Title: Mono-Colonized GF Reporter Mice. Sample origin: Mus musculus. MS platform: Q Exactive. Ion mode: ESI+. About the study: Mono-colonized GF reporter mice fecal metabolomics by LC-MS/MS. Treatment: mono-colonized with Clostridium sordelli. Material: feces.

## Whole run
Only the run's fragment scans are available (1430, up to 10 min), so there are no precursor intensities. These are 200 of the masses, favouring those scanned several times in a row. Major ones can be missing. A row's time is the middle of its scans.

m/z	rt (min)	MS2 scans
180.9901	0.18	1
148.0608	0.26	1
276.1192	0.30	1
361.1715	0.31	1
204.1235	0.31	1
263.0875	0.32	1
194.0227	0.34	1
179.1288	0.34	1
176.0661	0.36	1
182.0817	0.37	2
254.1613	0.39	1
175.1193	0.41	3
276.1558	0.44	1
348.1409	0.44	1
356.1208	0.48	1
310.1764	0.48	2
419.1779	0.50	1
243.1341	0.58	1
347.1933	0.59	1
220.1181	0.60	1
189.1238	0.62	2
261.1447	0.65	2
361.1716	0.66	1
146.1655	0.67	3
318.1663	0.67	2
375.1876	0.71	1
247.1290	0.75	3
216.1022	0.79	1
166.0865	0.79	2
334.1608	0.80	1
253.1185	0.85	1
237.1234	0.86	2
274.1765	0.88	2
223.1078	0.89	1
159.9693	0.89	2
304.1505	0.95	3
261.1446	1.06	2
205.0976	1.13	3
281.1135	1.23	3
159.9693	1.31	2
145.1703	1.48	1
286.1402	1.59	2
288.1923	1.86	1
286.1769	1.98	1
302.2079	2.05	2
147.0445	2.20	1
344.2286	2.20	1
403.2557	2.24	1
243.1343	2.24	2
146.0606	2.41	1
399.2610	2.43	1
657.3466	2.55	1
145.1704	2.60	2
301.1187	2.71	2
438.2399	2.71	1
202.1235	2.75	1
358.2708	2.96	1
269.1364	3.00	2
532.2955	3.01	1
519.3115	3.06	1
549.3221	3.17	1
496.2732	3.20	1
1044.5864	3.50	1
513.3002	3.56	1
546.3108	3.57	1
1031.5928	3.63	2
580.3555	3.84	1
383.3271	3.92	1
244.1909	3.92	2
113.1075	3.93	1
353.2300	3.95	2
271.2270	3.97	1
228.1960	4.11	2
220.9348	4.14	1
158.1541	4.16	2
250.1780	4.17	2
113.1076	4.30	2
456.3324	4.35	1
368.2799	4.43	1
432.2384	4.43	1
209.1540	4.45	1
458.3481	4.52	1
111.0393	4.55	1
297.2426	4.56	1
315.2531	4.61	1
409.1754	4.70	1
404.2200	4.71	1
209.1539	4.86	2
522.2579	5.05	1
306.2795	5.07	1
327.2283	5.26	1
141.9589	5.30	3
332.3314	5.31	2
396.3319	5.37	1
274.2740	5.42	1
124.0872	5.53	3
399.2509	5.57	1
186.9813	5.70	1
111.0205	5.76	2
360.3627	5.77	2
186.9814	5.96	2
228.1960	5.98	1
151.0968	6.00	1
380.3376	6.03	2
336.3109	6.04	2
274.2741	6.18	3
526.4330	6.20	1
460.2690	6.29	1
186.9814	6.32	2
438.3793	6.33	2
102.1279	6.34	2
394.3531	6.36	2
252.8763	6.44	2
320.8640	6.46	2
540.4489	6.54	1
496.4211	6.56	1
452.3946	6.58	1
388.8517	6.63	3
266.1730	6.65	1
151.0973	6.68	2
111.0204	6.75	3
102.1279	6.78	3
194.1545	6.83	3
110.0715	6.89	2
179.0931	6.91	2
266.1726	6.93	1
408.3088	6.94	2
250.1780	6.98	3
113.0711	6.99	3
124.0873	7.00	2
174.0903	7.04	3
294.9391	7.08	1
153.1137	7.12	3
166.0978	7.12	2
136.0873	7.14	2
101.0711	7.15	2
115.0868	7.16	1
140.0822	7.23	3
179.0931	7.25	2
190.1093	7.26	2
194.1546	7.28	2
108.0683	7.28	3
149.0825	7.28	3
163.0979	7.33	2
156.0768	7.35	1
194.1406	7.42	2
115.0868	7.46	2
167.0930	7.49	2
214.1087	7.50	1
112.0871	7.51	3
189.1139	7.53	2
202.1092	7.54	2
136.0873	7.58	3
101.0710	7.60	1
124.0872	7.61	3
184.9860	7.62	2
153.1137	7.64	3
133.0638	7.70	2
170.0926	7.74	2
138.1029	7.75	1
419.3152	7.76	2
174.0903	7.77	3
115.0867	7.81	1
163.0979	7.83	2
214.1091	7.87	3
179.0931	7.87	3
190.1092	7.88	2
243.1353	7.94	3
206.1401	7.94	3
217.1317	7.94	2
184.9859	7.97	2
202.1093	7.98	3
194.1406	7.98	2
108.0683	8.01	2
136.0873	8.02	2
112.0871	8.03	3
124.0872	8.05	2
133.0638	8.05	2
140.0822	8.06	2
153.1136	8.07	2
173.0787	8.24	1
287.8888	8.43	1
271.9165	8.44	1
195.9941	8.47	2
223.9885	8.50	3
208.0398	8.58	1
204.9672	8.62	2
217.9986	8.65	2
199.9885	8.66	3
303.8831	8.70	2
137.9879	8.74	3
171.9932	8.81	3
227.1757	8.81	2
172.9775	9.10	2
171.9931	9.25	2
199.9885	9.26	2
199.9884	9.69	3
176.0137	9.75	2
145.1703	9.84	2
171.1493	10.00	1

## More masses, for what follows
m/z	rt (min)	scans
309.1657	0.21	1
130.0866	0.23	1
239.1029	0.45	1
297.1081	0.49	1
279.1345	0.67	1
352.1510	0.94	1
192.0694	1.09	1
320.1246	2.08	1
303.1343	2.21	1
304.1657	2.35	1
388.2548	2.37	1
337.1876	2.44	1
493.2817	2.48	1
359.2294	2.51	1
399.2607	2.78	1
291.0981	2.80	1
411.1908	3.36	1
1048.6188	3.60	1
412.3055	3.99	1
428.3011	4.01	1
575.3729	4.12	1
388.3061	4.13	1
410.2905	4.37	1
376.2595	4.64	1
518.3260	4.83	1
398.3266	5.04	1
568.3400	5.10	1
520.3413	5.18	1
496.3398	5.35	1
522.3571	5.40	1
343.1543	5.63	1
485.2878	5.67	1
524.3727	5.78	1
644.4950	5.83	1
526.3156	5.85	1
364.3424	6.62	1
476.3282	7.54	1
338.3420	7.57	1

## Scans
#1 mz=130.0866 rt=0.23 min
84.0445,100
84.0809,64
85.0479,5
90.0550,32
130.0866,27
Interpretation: [M+H]+ of C6H11NO2; best candidate, uncertain: Pipecolic acid, O=C(O)C1CCCCN1. Confidence 0.68. Class: Carboxylic acids and derivatives.
Chance of each structure for C6H11NO2 [M+H]+: Pipecolic acid, O=C(O)C1CCCCN1: 0.68; none of these: 0.32
Fragment ions: 84.0445 C4H6NO+; 84.0809 C5H10N+; 90.0550 C3H8NO2+; 130.0866 precursor

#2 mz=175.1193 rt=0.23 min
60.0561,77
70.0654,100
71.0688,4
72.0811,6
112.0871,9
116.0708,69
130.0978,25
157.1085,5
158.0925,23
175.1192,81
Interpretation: Putatively Arginine (C6H14N4O2, [M+H]+): N=C(N)NCCCC(N)C(=O)O. Compound class: Organic acids and derivatives > Carboxylic acids and derivatives.
Fragment ions: 70.0654 C4H8N+; 72.0811 C4H10N+; 112.0871 C5H10N3+; 116.0708 C5H10NO2+ (*CCCC(N)C(=O)O); 130.0978 C5H12N3O+; 157.1085 C6H13N4O+; 158.0925 C6H12N3O2+; 175.1192 precursor

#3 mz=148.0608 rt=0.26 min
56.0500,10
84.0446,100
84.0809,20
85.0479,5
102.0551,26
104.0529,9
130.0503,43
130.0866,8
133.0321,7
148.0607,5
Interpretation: C5H9NO4, seen as [M+H]+. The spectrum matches glutamic acid, NC(CCC(=O)O)C(=O)O (MSI level 2). A positional isomer or stereoisomer could give the same spectrum. Class: Carboxylic acids and derivatives.
Fragment ions: 56.0500 C3H6N+; 84.0446 C4H6NO+; 102.0551 C4H8NO2+; 130.0503 C5H8NO3+; 148.0607 precursor

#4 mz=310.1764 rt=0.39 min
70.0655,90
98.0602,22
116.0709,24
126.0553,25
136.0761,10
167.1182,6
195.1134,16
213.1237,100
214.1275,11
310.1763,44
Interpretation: Likely Pro-Pro-Pro, O=C(O)C1CCCN1C(=O)C1CCCN1C(=O)C1CCCN1 or a close isomer (C15H23N3O4, [M+H]+). Confidence 0.78.
Fragment ions: 70.0655 C4H8N+; 98.0602 C5H8NO+; 116.0709 C5H10NO2+; 126.0553 C6H8NO2+; 136.0761 C8H10NO+; 167.1182 C9H15N2O+; 195.1134 C10H15N2O2+; 213.1237 C10H17N2O3+; 310.1763 precursor

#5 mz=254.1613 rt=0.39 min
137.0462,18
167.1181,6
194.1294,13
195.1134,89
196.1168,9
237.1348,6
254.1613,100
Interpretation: [M+H]+ of C11H19N5O2; a weak lead is Verpacamide A, NC(N)=NCCCC1NC(=O)C2CCCN2C1=O or something close to it. Confidence 0.51.
Fragment ions: 137.0462 C5H5N4O+; 167.1181 C9H15N2O+; 194.1294 C10H16N3O+; 195.1134 C10H15N2O2+; 237.1348 C11H17N4O2+; 254.1613 precursor

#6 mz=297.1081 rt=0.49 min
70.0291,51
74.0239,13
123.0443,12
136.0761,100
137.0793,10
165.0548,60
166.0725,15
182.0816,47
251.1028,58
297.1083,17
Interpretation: [M+H]+ of C13H16N2O6; best candidate, uncertain: NC(CC(=O)NC(Cc1ccc(O)cc1)C(=O)O)C(=O)O. Confidence 0.62.
Chance of each structure for C13H16N2O6 [M+H]+: NC(CC(=O)NC(Cc1ccc(O)cc1)C(=O)O)C(=O)O: 0.62; Aspartyltyrosine, NC(CC(=O)O)C(=O)NC(Cc1ccc(O)cc1)C(=O)O: 0.09; none of these: 0.29
Fragment ions: 70.0291 C3H4NO+; 74.0239 C2H4NO2+; 123.0443 C7H7O2+; 136.0761 C8H10NO+; 165.0548 C9H9O3+; 182.0816 C9H12NO3+; 251.1028 C12H15N2O4+; 297.1083 precursor

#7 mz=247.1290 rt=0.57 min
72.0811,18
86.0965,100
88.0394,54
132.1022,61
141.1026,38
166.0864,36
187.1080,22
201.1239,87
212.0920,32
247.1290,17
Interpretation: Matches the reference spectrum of aspartylleucine. Formula C10H18N2O5, ion [M+H]+, structure CC(C)CC(NC(=O)C(N)CC(=O)O)C(=O)O. Isomers are not excluded. (Organic acids and derivatives > Carboxylic acids and derivatives).
Fragment ions: 72.0811 C4H10N+; 86.0965 C5H12N+; 88.0394 C3H6NO2+; 132.1022 C6H14NO2+; 141.1026 C7H13N2O+; 166.0864 C9H12NO2+; 187.1080 C8H15N2O3+; 201.1239 C9H17N2O3+; 212.0920 C10H14NO4+; 247.1290 precursor

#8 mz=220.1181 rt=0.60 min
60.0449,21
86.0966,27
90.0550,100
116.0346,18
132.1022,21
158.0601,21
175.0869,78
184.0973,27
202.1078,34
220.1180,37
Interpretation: [M+H]+ of C9H17NO5, probably pantothenic acid, CC(C)(CO)C(O)C(=O)NCCC(=O)O. Confidence 0.84. Class: Organooxygen compounds.
Chance of each structure for C9H17NO5 [M+H]+: pantothenic acid, CC(C)(CO)C(O)C(=O)NCCC(=O)O: 0.84; none of these: 0.16
Fragment ions: 60.0449 C2H6NO+; 86.0966 C5H12N+; 90.0550 C3H8NO2+; 116.0346 C4H6NO3+ (*C(=O)NCCC(=O)O); 132.1022 C6H14NO2+; 184.0973 C9H14NO3+; 202.1078 C9H16NO4+; 220.1180 precursor

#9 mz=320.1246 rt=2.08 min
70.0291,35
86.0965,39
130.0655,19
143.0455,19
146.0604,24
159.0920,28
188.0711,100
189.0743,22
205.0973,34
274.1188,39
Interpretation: [M+H]+ of C15H17N3O5; a weak lead is NC(CC(=O)NC(Cc1c[nH]c2ccccc12)C(=O)O)C(=O)O or something close to it. Confidence 0.52. Class: Carboxylic acids and derivatives.
Chance of each structure for C15H17N3O5 [M+H]+: NC(CC(=O)NC(Cc1c[nH]c2ccccc12)C(=O)O)C(=O)O: 0.40; aspartyltryptophan, NC(CC(=O)O)C(=O)NC(Cc1c[nH]c2ccccc12)C(=O)O: 0.21; none of these: 0.39
Fragment ions: 70.0291 C3H4NO+; 86.0965 C5H12N+; 130.0655 C9H8N+; 143.0455 C5H7N2O3+; 146.0604 C9H8NO+; 159.0920 C10H11N2+; 188.0711 C11H10NO2+; 205.0973 C11H13N2O2+; 274.1188 C14H16N3O3+

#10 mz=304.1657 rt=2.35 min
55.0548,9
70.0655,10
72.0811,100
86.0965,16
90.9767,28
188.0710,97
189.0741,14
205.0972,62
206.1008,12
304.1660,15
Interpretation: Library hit: Val-trp; C16H21N3O3; [M+H]+; C(C)(C)C(N)C(=O)NC(Cc1c[nH]c2ccccc12)C(=O)O.
Fragment ions: 55.0548 C4H7+; 70.0655 C4H8N+; 72.0811 C4H10N+ valine immonium; 86.0965 C5H12N+; 188.0710 C11H10NO2+ (*C(Cc1c[nH]c2ccccc12)C(=O)O); 205.0972 C11H13N2O2+ (*NC(Cc1c[nH]c2ccccc12)C(=O)O); 304.1660 precursor

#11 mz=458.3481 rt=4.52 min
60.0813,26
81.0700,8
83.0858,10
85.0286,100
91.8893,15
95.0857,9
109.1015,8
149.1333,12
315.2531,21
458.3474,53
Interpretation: Lipid: CAR 18:1;O2 (C25H47NO6, [M+H]+).
Fragment ions: 60.0813 C3H10N+; 81.0700 C6H9+; 83.0858 C6H11+; 85.0286 C4H5O2+; 95.0857 C7H11+; 109.1015 C8H13+; 149.1333 C11H17+; 315.2531 C18H35O4+; 458.3474 precursor

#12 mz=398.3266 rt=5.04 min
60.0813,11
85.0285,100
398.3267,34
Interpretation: [M+H]+ of CAR 16:1, C23H43NO4 (rule-based lipid annotation). The chain is known only by its carbons and double bonds.
Fragment ions: 60.0813 C3H10N+; 85.0285 C4H5O2+; 398.3267 precursor

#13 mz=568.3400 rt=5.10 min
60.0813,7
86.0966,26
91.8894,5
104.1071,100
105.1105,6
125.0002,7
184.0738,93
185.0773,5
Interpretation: lysophosphatidylcholine; LPC 22:6; C30H50NO7P; [M+H]+. The chain is known only by its carbons and double bonds.
Fragment ions: 60.0813 C3H10N+; 86.0966 C5H12N+; 104.1071 C5H14NO+; 125.0002 C2H6O4P+; 184.0738 C5H15NO4P+

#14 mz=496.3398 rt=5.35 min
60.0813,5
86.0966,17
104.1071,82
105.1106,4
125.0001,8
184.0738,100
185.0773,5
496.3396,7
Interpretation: LPC 16:0, C24H50NO7P, [M+H]+; lysophosphatidylcholine by its class-specific fragments.
Fragment ions: 60.0813 C3H10N+; 86.0966 C5H12N+; 104.1071 C5H14NO+; 125.0001 C2H6O4P+; 184.0738 C5H15NO4P+; 496.3396 precursor

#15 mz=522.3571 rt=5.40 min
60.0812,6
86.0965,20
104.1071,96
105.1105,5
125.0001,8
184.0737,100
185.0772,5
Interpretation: [M+H]+ of LPC 18:1, C26H52NO7P (rule-based lipid annotation). The chain is known only by its carbons and double bonds.
Fragment ions: 60.0812 C3H10N+; 86.0965 C5H12N+; 104.1071 C5H14NO+; 125.0001 C2H6O4P+; 184.0737 C5H15NO4P+

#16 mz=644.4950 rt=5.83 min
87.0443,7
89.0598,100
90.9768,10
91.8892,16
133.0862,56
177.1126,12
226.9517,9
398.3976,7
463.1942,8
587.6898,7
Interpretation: [M+NH4]+ of C32H66O11; a weak lead is CCCCCCCCCCCCOCCOCCOCCOCCOCCOCCOCCOCCOCCOCCO or something close to it. Confidence 0.60. Class: Organooxygen compounds.
Fragment ions: 87.0443 C4H7O2+; 89.0598 C4H9O2+; 133.0862 C6H13O3+; 177.1126 C8H17O4+

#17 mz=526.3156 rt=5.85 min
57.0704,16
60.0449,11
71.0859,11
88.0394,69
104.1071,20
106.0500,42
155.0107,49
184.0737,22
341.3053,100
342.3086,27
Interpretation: Tentatively the lipid LPS 18:0 (C24H48NO9P, [M+H]+). Confidence 0.92.
Fragment ions: 57.0704 C4H9+; 60.0449 C2H6NO+; 71.0859 C5H11+; 88.0394 C3H6NO2+; 104.1071 C5H14NO+; 106.0500 C3H8NO3+; 155.0107 C3H8O5P+; 184.0737 C5H15NO4P+; 341.3053 C21H41O3+

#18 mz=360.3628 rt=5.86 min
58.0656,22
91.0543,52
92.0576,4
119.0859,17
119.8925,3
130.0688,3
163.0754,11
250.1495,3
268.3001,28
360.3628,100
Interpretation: Cetalkonium, CCCCCCCCCCCCCCCC[N+](C)(C)Cc1ccccc1 or a close isomer (C25H46N, [M]+). Confidence 0.91. Class: Benzene and substituted derivatives.
Fragment ions: 58.0656 C3H8N+; 91.0543 C7H7+; 119.0859 C9H11+; 268.3001 C18H38N+; 360.3628 precursor

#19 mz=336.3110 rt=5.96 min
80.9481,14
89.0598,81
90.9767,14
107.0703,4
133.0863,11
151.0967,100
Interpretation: Likely Triethylene Glycol Monododecyl Ether, CCCCCCCCCCCCOCCOCCOCCO or a close isomer (C18H38O4, [M+NH4]+). Confidence 0.78. Class: Organooxygen compounds.
Fragment ions: 107.0703 C4H11O3+; 151.0967 C6H15O4+

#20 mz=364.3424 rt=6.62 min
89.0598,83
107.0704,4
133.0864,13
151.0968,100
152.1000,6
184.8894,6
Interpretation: [M+NH4]+ of C20H42O4; a weak lead is 2-[2-(2-tetradecoxyethoxy)ethoxy]ethanol, CCCCCCCCCCCCCCOCCOCCOCCO or something close to it. Confidence 0.52.
Fragment ions: 107.0704 C4H11O3+; 151.0968 C6H15O4+

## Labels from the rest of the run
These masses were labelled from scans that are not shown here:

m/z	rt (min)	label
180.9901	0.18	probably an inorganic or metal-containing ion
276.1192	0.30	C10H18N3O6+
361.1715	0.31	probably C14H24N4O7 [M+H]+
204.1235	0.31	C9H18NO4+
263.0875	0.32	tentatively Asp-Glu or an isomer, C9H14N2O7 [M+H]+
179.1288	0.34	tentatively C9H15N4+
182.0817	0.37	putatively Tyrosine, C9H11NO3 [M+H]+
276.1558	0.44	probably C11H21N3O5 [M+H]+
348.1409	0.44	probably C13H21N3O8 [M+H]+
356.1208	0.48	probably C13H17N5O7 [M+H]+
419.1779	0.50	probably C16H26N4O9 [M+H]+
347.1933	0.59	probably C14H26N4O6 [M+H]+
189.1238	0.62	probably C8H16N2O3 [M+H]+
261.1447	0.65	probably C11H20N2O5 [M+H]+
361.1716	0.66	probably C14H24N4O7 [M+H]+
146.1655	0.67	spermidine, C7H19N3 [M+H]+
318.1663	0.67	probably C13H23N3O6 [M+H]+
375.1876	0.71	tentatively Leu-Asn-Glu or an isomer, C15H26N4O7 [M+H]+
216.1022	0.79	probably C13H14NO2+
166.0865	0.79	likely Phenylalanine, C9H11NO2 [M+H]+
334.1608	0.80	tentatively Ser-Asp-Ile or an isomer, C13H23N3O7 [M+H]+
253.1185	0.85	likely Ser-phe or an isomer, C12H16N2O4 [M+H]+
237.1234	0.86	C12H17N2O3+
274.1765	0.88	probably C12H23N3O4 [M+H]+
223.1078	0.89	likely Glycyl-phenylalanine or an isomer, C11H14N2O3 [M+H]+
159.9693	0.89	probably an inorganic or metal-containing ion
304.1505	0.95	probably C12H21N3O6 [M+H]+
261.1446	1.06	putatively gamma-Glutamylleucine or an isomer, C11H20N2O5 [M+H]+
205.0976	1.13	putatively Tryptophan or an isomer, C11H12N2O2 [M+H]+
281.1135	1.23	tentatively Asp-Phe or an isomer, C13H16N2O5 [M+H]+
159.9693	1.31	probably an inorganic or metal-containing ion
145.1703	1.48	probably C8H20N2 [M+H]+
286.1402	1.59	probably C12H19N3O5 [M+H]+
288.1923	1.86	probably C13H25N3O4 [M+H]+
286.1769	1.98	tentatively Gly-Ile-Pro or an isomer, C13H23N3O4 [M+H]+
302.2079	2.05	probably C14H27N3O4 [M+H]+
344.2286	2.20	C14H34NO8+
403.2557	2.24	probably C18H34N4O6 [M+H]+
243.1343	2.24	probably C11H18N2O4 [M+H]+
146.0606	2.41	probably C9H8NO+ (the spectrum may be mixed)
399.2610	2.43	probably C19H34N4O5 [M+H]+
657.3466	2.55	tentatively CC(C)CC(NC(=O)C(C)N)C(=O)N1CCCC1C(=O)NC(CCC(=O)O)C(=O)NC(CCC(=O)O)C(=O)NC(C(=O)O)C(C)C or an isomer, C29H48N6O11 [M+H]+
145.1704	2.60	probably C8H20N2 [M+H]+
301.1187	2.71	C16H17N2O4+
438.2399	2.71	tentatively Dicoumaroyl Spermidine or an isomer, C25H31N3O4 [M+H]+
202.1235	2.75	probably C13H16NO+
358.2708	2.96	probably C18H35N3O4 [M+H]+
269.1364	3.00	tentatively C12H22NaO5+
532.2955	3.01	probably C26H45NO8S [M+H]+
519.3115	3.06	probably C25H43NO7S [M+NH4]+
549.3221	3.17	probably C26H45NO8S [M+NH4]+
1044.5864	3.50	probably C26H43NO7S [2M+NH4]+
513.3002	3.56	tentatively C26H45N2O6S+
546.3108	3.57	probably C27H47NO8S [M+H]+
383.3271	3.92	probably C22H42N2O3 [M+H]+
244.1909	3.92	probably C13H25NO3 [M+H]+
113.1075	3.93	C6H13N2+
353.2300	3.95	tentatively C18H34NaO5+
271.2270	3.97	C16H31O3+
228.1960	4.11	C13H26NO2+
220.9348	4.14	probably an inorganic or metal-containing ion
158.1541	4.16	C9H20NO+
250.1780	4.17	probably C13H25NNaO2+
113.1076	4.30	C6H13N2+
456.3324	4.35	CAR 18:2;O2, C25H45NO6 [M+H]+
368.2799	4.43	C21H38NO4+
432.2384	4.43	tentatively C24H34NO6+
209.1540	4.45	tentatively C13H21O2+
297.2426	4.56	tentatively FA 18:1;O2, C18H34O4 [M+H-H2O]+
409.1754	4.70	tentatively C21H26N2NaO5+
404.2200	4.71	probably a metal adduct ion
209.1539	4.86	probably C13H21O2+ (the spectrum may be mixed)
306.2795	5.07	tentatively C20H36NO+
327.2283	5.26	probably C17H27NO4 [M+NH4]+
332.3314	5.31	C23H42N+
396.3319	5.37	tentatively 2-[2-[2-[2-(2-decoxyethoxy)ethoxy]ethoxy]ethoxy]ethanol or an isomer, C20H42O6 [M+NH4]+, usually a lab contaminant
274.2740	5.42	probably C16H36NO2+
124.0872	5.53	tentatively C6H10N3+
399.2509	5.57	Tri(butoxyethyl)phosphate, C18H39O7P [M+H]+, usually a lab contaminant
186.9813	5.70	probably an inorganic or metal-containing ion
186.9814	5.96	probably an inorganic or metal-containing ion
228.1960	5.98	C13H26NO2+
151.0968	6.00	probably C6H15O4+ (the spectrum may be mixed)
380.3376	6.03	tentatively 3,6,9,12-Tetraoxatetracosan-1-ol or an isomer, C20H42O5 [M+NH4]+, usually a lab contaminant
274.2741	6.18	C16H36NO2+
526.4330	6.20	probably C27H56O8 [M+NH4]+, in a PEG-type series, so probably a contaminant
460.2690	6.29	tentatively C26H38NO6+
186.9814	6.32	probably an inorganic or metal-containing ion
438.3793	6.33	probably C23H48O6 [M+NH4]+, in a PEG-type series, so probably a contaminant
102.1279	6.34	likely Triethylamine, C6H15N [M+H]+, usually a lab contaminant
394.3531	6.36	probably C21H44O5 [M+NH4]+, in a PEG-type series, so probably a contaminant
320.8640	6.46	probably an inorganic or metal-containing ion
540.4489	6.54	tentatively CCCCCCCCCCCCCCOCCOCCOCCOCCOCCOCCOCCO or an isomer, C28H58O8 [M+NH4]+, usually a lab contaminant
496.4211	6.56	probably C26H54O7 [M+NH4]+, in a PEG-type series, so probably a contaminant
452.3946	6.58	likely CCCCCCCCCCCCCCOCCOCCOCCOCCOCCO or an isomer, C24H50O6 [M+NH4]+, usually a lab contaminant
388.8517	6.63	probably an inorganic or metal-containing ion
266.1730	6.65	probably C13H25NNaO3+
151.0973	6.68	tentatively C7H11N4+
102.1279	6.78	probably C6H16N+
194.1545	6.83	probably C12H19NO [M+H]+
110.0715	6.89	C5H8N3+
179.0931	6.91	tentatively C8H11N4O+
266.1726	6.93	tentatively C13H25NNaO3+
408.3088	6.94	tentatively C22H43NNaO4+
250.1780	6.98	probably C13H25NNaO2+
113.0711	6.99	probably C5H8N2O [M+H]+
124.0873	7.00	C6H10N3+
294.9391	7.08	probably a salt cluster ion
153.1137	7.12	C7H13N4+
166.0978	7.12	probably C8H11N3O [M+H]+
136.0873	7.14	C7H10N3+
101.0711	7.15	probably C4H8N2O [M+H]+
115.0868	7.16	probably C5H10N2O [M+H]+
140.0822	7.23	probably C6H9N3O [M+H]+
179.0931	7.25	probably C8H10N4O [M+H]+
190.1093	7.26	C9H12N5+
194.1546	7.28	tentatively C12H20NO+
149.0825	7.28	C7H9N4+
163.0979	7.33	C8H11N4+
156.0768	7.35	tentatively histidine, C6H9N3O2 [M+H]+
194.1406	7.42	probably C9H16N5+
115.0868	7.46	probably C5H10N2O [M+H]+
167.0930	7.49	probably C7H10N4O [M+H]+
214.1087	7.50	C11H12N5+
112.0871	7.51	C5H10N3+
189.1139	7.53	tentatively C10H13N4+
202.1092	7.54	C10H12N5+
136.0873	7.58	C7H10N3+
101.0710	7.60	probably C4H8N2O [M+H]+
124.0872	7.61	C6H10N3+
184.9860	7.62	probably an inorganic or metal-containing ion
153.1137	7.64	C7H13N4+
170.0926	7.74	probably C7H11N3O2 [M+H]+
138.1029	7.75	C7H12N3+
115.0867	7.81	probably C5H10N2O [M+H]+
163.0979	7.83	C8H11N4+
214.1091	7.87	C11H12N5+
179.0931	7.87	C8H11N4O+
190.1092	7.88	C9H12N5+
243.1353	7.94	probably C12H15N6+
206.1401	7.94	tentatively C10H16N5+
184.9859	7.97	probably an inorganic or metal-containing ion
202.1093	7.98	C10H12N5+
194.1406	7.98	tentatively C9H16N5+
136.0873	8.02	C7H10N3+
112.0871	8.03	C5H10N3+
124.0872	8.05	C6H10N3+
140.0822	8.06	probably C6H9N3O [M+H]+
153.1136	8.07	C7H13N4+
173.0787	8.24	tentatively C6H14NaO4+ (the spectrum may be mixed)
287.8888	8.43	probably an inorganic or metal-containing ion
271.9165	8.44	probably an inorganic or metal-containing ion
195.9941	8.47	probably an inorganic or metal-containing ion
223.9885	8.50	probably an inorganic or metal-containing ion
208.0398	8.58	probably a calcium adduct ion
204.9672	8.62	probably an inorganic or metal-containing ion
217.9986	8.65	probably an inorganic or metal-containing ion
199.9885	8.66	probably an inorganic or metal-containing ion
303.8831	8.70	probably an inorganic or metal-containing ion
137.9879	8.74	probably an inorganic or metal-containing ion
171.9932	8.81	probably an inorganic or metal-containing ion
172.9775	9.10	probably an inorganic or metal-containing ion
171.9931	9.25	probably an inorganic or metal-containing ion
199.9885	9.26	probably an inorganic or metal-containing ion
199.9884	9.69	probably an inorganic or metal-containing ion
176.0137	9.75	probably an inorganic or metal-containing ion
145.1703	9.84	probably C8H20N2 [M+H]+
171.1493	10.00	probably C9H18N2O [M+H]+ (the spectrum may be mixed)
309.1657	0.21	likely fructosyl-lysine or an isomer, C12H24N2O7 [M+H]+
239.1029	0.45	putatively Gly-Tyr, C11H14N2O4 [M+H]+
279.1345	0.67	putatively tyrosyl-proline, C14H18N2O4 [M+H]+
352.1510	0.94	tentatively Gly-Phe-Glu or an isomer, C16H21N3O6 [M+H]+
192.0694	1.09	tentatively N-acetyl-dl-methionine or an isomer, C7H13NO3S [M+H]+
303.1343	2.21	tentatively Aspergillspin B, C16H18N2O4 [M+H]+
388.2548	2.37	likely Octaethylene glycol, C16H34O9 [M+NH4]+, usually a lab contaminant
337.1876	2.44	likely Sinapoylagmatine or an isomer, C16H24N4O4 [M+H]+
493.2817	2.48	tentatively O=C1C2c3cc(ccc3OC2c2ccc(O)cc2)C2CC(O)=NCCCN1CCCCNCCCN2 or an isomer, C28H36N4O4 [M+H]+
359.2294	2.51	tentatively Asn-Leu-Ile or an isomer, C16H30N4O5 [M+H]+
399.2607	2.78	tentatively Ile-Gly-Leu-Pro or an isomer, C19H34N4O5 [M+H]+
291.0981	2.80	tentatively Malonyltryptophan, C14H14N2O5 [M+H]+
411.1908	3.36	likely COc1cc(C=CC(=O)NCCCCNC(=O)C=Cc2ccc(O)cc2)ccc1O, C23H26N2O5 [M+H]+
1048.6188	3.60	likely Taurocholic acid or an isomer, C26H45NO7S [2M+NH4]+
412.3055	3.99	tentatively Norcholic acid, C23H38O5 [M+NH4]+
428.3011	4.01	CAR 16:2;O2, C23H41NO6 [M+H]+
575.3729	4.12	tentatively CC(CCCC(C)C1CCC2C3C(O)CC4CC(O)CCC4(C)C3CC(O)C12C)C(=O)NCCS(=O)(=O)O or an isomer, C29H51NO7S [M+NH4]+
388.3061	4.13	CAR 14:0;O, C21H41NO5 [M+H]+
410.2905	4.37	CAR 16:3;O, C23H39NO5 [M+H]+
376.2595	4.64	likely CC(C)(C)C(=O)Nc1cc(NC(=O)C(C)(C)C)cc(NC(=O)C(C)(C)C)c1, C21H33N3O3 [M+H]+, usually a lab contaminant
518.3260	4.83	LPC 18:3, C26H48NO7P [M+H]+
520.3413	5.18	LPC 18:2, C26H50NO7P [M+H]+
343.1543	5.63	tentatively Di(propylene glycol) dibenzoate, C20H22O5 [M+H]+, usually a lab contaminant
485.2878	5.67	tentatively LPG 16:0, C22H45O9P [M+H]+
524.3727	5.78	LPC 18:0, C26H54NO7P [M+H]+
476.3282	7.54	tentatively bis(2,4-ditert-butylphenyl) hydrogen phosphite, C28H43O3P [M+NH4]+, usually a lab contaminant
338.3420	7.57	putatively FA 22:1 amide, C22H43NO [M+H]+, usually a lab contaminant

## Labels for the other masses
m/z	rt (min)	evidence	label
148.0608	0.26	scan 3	putatively glutamic acid, C5H9NO4 [M+H]+
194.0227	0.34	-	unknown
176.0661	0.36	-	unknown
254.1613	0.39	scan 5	tentatively Verpacamide A or an isomer, C11H19N5O2 [M+H]+
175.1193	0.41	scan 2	putatively Arginine, C6H14N4O2 [M+H]+
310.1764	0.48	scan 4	likely Pro-Pro-Pro or an isomer, C15H23N3O4 [M+H]+
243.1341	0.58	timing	probably [M+H-H2O]+ of the molecule that gives 261.1447 (C11H20N2O5)
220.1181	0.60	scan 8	likely pantothenic acid, C9H17NO5 [M+H]+
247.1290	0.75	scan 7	putatively aspartylleucine or an isomer, C10H18N2O5 [M+H]+
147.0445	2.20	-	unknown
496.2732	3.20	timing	probably [M+H-2H2O]+ of the molecule that gives 549.3221 (C26H45NO8S)
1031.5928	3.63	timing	probably [2M+H]+ of the molecule that gives 1048.6188 (likely Taurocholic acid or an isomer)
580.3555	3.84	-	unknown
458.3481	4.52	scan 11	CAR 18:1;O2, C25H47NO6 [M+H]+
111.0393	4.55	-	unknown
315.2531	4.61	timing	probably [M+H]+ of the molecule that gives 297.2426 (tentatively FA 18:1;O2)
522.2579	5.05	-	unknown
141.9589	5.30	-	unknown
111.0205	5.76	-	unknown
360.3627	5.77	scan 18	Cetalkonium or an isomer, C25H46N [M]+, usually a lab contaminant
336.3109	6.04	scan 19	likely Triethylene Glycol Monododecyl Ether or an isomer, C18H38O4 [M+NH4]+, usually a lab contaminant
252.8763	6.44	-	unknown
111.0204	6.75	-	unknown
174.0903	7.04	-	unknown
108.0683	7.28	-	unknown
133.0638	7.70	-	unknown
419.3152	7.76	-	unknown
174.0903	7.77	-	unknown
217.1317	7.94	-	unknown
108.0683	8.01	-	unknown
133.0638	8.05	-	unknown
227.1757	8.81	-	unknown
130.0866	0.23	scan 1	tentatively Pipecolic acid, C6H11NO2 [M+H]+
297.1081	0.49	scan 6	tentatively NC(CC(=O)NC(Cc1ccc(O)cc1)C(=O)O)C(=O)O, C13H16N2O6 [M+H]+
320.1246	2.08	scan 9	tentatively NC(CC(=O)NC(Cc1c[nH]c2ccccc12)C(=O)O)C(=O)O or an isomer, C15H17N3O5 [M+H]+
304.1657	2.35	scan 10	putatively Val-trp, C16H21N3O3 [M+H]+
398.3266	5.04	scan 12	CAR 16:1, C23H43NO4 [M+H]+
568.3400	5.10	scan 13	LPC 22:6, C30H50NO7P [M+H]+
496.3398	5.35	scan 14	LPC 16:0, C24H50NO7P [M+H]+
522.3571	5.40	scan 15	LPC 18:1, C26H52NO7P [M+H]+
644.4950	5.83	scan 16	tentatively CCCCCCCCCCCCOCCOCCOCCOCCOCCOCCOCCOCCOCCOCCO or an isomer, C32H66O11 [M+NH4]+, usually a lab contaminant
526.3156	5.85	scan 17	tentatively LPS 18:0, C24H48NO9P [M+H]+
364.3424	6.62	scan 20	tentatively 2-[2-(2-tetradecoxyethoxy)ethoxy]ethanol or an isomer, C20H42O4 [M+NH4]+, usually a lab contaminant

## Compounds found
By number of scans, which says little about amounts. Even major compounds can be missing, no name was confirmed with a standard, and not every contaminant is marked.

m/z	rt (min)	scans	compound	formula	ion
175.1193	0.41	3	putatively Arginine	C6H14N4O2	[M+H]+
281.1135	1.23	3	tentatively Asp-Phe or an isomer	C13H16N2O5	[M+H]+
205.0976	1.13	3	putatively Tryptophan or an isomer	C11H12N2O2	[M+H]+
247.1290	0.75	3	putatively aspartylleucine or an isomer	C10H18N2O5	[M+H]+
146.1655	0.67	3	spermidine	C7H19N3	[M+H]+
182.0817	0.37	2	putatively Tyrosine	C9H11NO3	[M+H]+
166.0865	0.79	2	likely Phenylalanine	C9H11NO2	[M+H]+
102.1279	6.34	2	likely Triethylamine, usually a lab contaminant	C6H15N	[M+H]+
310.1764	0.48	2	likely Pro-Pro-Pro or an isomer	C15H23N3O4	[M+H]+
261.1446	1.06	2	putatively gamma-Glutamylleucine or an isomer	C11H20N2O5	[M+H]+
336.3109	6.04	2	likely Triethylene Glycol Monododecyl Ether or an isomer, usually a lab contaminant	C18H38O4	[M+NH4]+
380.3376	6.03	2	tentatively 3,6,9,12-Tetraoxatetracosan-1-ol or an isomer, usually a lab contaminant	C20H42O5	[M+NH4]+
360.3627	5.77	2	Cetalkonium or an isomer, usually a lab contaminant	C25H46N	[M]+
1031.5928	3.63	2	likely Taurocholic acid or an isomer	C26H45NO7S	probably [2M+H]+
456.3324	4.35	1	CAR 18:2;O2	C25H45NO6	[M+H]+
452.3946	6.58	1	likely CCCCCCCCCCCCCCOCCOCCOCCOCCOCCO or an isomer, usually a lab contaminant	C24H50O6	[M+NH4]+
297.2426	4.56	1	tentatively FA 18:1;O2	C18H34O4	[M+H-H2O]+
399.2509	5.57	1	Tri(butoxyethyl)phosphate, usually a lab contaminant	C18H39O7P	[M+H]+
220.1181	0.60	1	likely pantothenic acid	C9H17NO5	[M+H]+
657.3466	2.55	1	tentatively CC(C)CC(NC(=O)C(C)N)C(=O)N1CCCC1C(=O)NC(CCC(=O)O)C(=O)NC(CCC(=O)O)C(=O)NC(C(=O)O)C(C)C or an isomer	C29H48N6O11	[M+H]+
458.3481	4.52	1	CAR 18:1;O2	C25H47NO6	[M+H]+
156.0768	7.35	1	tentatively histidine	C6H9N3O2	[M+H]+
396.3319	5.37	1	tentatively 2-[2-[2-[2-(2-decoxyethoxy)ethoxy]ethoxy]ethoxy]ethanol or an isomer, usually a lab contaminant	C20H42O6	[M+NH4]+
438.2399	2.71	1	tentatively Dicoumaroyl Spermidine or an isomer	C25H31N3O4	[M+H]+
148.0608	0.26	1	putatively glutamic acid	C5H9NO4	[M+H]+
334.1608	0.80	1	tentatively Ser-Asp-Ile or an isomer	C13H23N3O7	[M+H]+
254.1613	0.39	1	tentatively Verpacamide A or an isomer	C11H19N5O2	[M+H]+
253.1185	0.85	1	likely Ser-phe or an isomer	C12H16N2O4	[M+H]+
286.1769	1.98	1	tentatively Gly-Ile-Pro or an isomer	C13H23N3O4	[M+H]+
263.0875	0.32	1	tentatively Asp-Glu or an isomer	C9H14N2O7	[M+H]+
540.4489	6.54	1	tentatively CCCCCCCCCCCCCCOCCOCCOCCOCCOCCOCCOCCO or an isomer, usually a lab contaminant	C28H58O8	[M+NH4]+
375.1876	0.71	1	tentatively Leu-Asn-Glu or an isomer	C15H26N4O7	[M+H]+
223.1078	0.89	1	likely Glycyl-phenylalanine or an isomer	C11H14N2O3	[M+H]+
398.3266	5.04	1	CAR 16:1	C23H43NO4	[M+H]+
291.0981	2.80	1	tentatively Malonyltryptophan	C14H14N2O5	[M+H]+
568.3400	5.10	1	LPC 22:6	C30H50NO7P	[M+H]+
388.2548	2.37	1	likely Octaethylene glycol, usually a lab contaminant	C16H34O9	[M+NH4]+
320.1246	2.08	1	tentatively NC(CC(=O)NC(Cc1c[nH]c2ccccc12)C(=O)O)C(=O)O or an isomer	C15H17N3O5	[M+H]+
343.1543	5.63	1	tentatively Di(propylene glycol) dibenzoate, usually a lab contaminant	C20H22O5	[M+H]+
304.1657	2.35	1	putatively Val-trp	C16H21N3O3	[M+H]+
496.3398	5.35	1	LPC 16:0	C24H50NO7P	[M+H]+
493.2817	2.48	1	tentatively O=C1C2c3cc(ccc3OC2c2ccc(O)cc2)C2CC(O)=NCCCN1CCCCNCCCN2 or an isomer	C28H36N4O4	[M+H]+
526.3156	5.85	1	tentatively LPS 18:0	C24H48NO9P	[M+H]+
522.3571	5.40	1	LPC 18:1	C26H52NO7P	[M+H]+
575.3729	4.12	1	tentatively CC(CCCC(C)C1CCC2C3C(O)CC4CC(O)CCC4(C)C3CC(O)C12C)C(=O)NCCS(=O)(=O)O or an isomer	C29H51NO7S	[M+NH4]+
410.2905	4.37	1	CAR 16:3;O	C23H39NO5	[M+H]+
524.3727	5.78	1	LPC 18:0	C26H54NO7P	[M+H]+
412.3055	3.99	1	tentatively Norcholic acid	C23H38O5	[M+NH4]+
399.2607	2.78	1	tentatively Ile-Gly-Leu-Pro or an isomer	C19H34N4O5	[M+H]+
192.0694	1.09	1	tentatively N-acetyl-dl-methionine or an isomer	C7H13NO3S	[M+H]+
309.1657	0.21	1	likely fructosyl-lysine or an isomer	C12H24N2O7	[M+H]+
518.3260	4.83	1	LPC 18:3	C26H48NO7P	[M+H]+
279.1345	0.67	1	putatively tyrosyl-proline	C14H18N2O4	[M+H]+
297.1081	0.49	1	tentatively NC(CC(=O)NC(Cc1ccc(O)cc1)C(=O)O)C(=O)O	C13H16N2O6	[M+H]+
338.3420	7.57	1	putatively FA 22:1 amide, usually a lab contaminant	C22H43NO	[M+H]+
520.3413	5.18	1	LPC 18:2	C26H50NO7P	[M+H]+
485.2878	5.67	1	tentatively LPG 16:0	C22H45O9P	[M+H]+
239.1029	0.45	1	putatively Gly-Tyr	C11H14N2O4	[M+H]+
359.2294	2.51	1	tentatively Asn-Leu-Ile or an isomer	C16H30N4O5	[M+H]+
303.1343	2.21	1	tentatively Aspergillspin B	C16H18N2O4	[M+H]+
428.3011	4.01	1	CAR 16:2;O2	C23H41NO6	[M+H]+
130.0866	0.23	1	tentatively Pipecolic acid	C6H11NO2	[M+H]+
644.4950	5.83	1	tentatively CCCCCCCCCCCCOCCOCCOCCOCCOCCOCCOCCOCCOCCOCCO or an isomer, usually a lab contaminant	C32H66O11	[M+NH4]+
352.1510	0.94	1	tentatively Gly-Phe-Glu or an isomer	C16H21N3O6	[M+H]+
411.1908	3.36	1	likely COc1cc(C=CC(=O)NCCCCNC(=O)C=Cc2ccc(O)cc2)ccc1O	C23H26N2O5	[M+H]+
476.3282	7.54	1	tentatively bis(2,4-ditert-butylphenyl) hydrogen phosphite, usually a lab contaminant	C28H43O3P	[M+NH4]+
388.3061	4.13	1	CAR 14:0;O	C21H41NO5	[M+H]+
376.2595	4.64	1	likely CC(C)(C)C(=O)Nc1cc(NC(=O)C(C)(C)C)cc(NC(=O)C(C)(C)C)c1, usually a lab contaminant	C21H33N3O3	[M+H]+
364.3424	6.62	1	tentatively 2-[2-(2-tetradecoxyethoxy)ethoxy]ethanol or an isomer, usually a lab contaminant	C20H42O4	[M+NH4]+
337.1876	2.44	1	likely Sinapoylagmatine or an isomer	C16H24N4O4	[M+H]+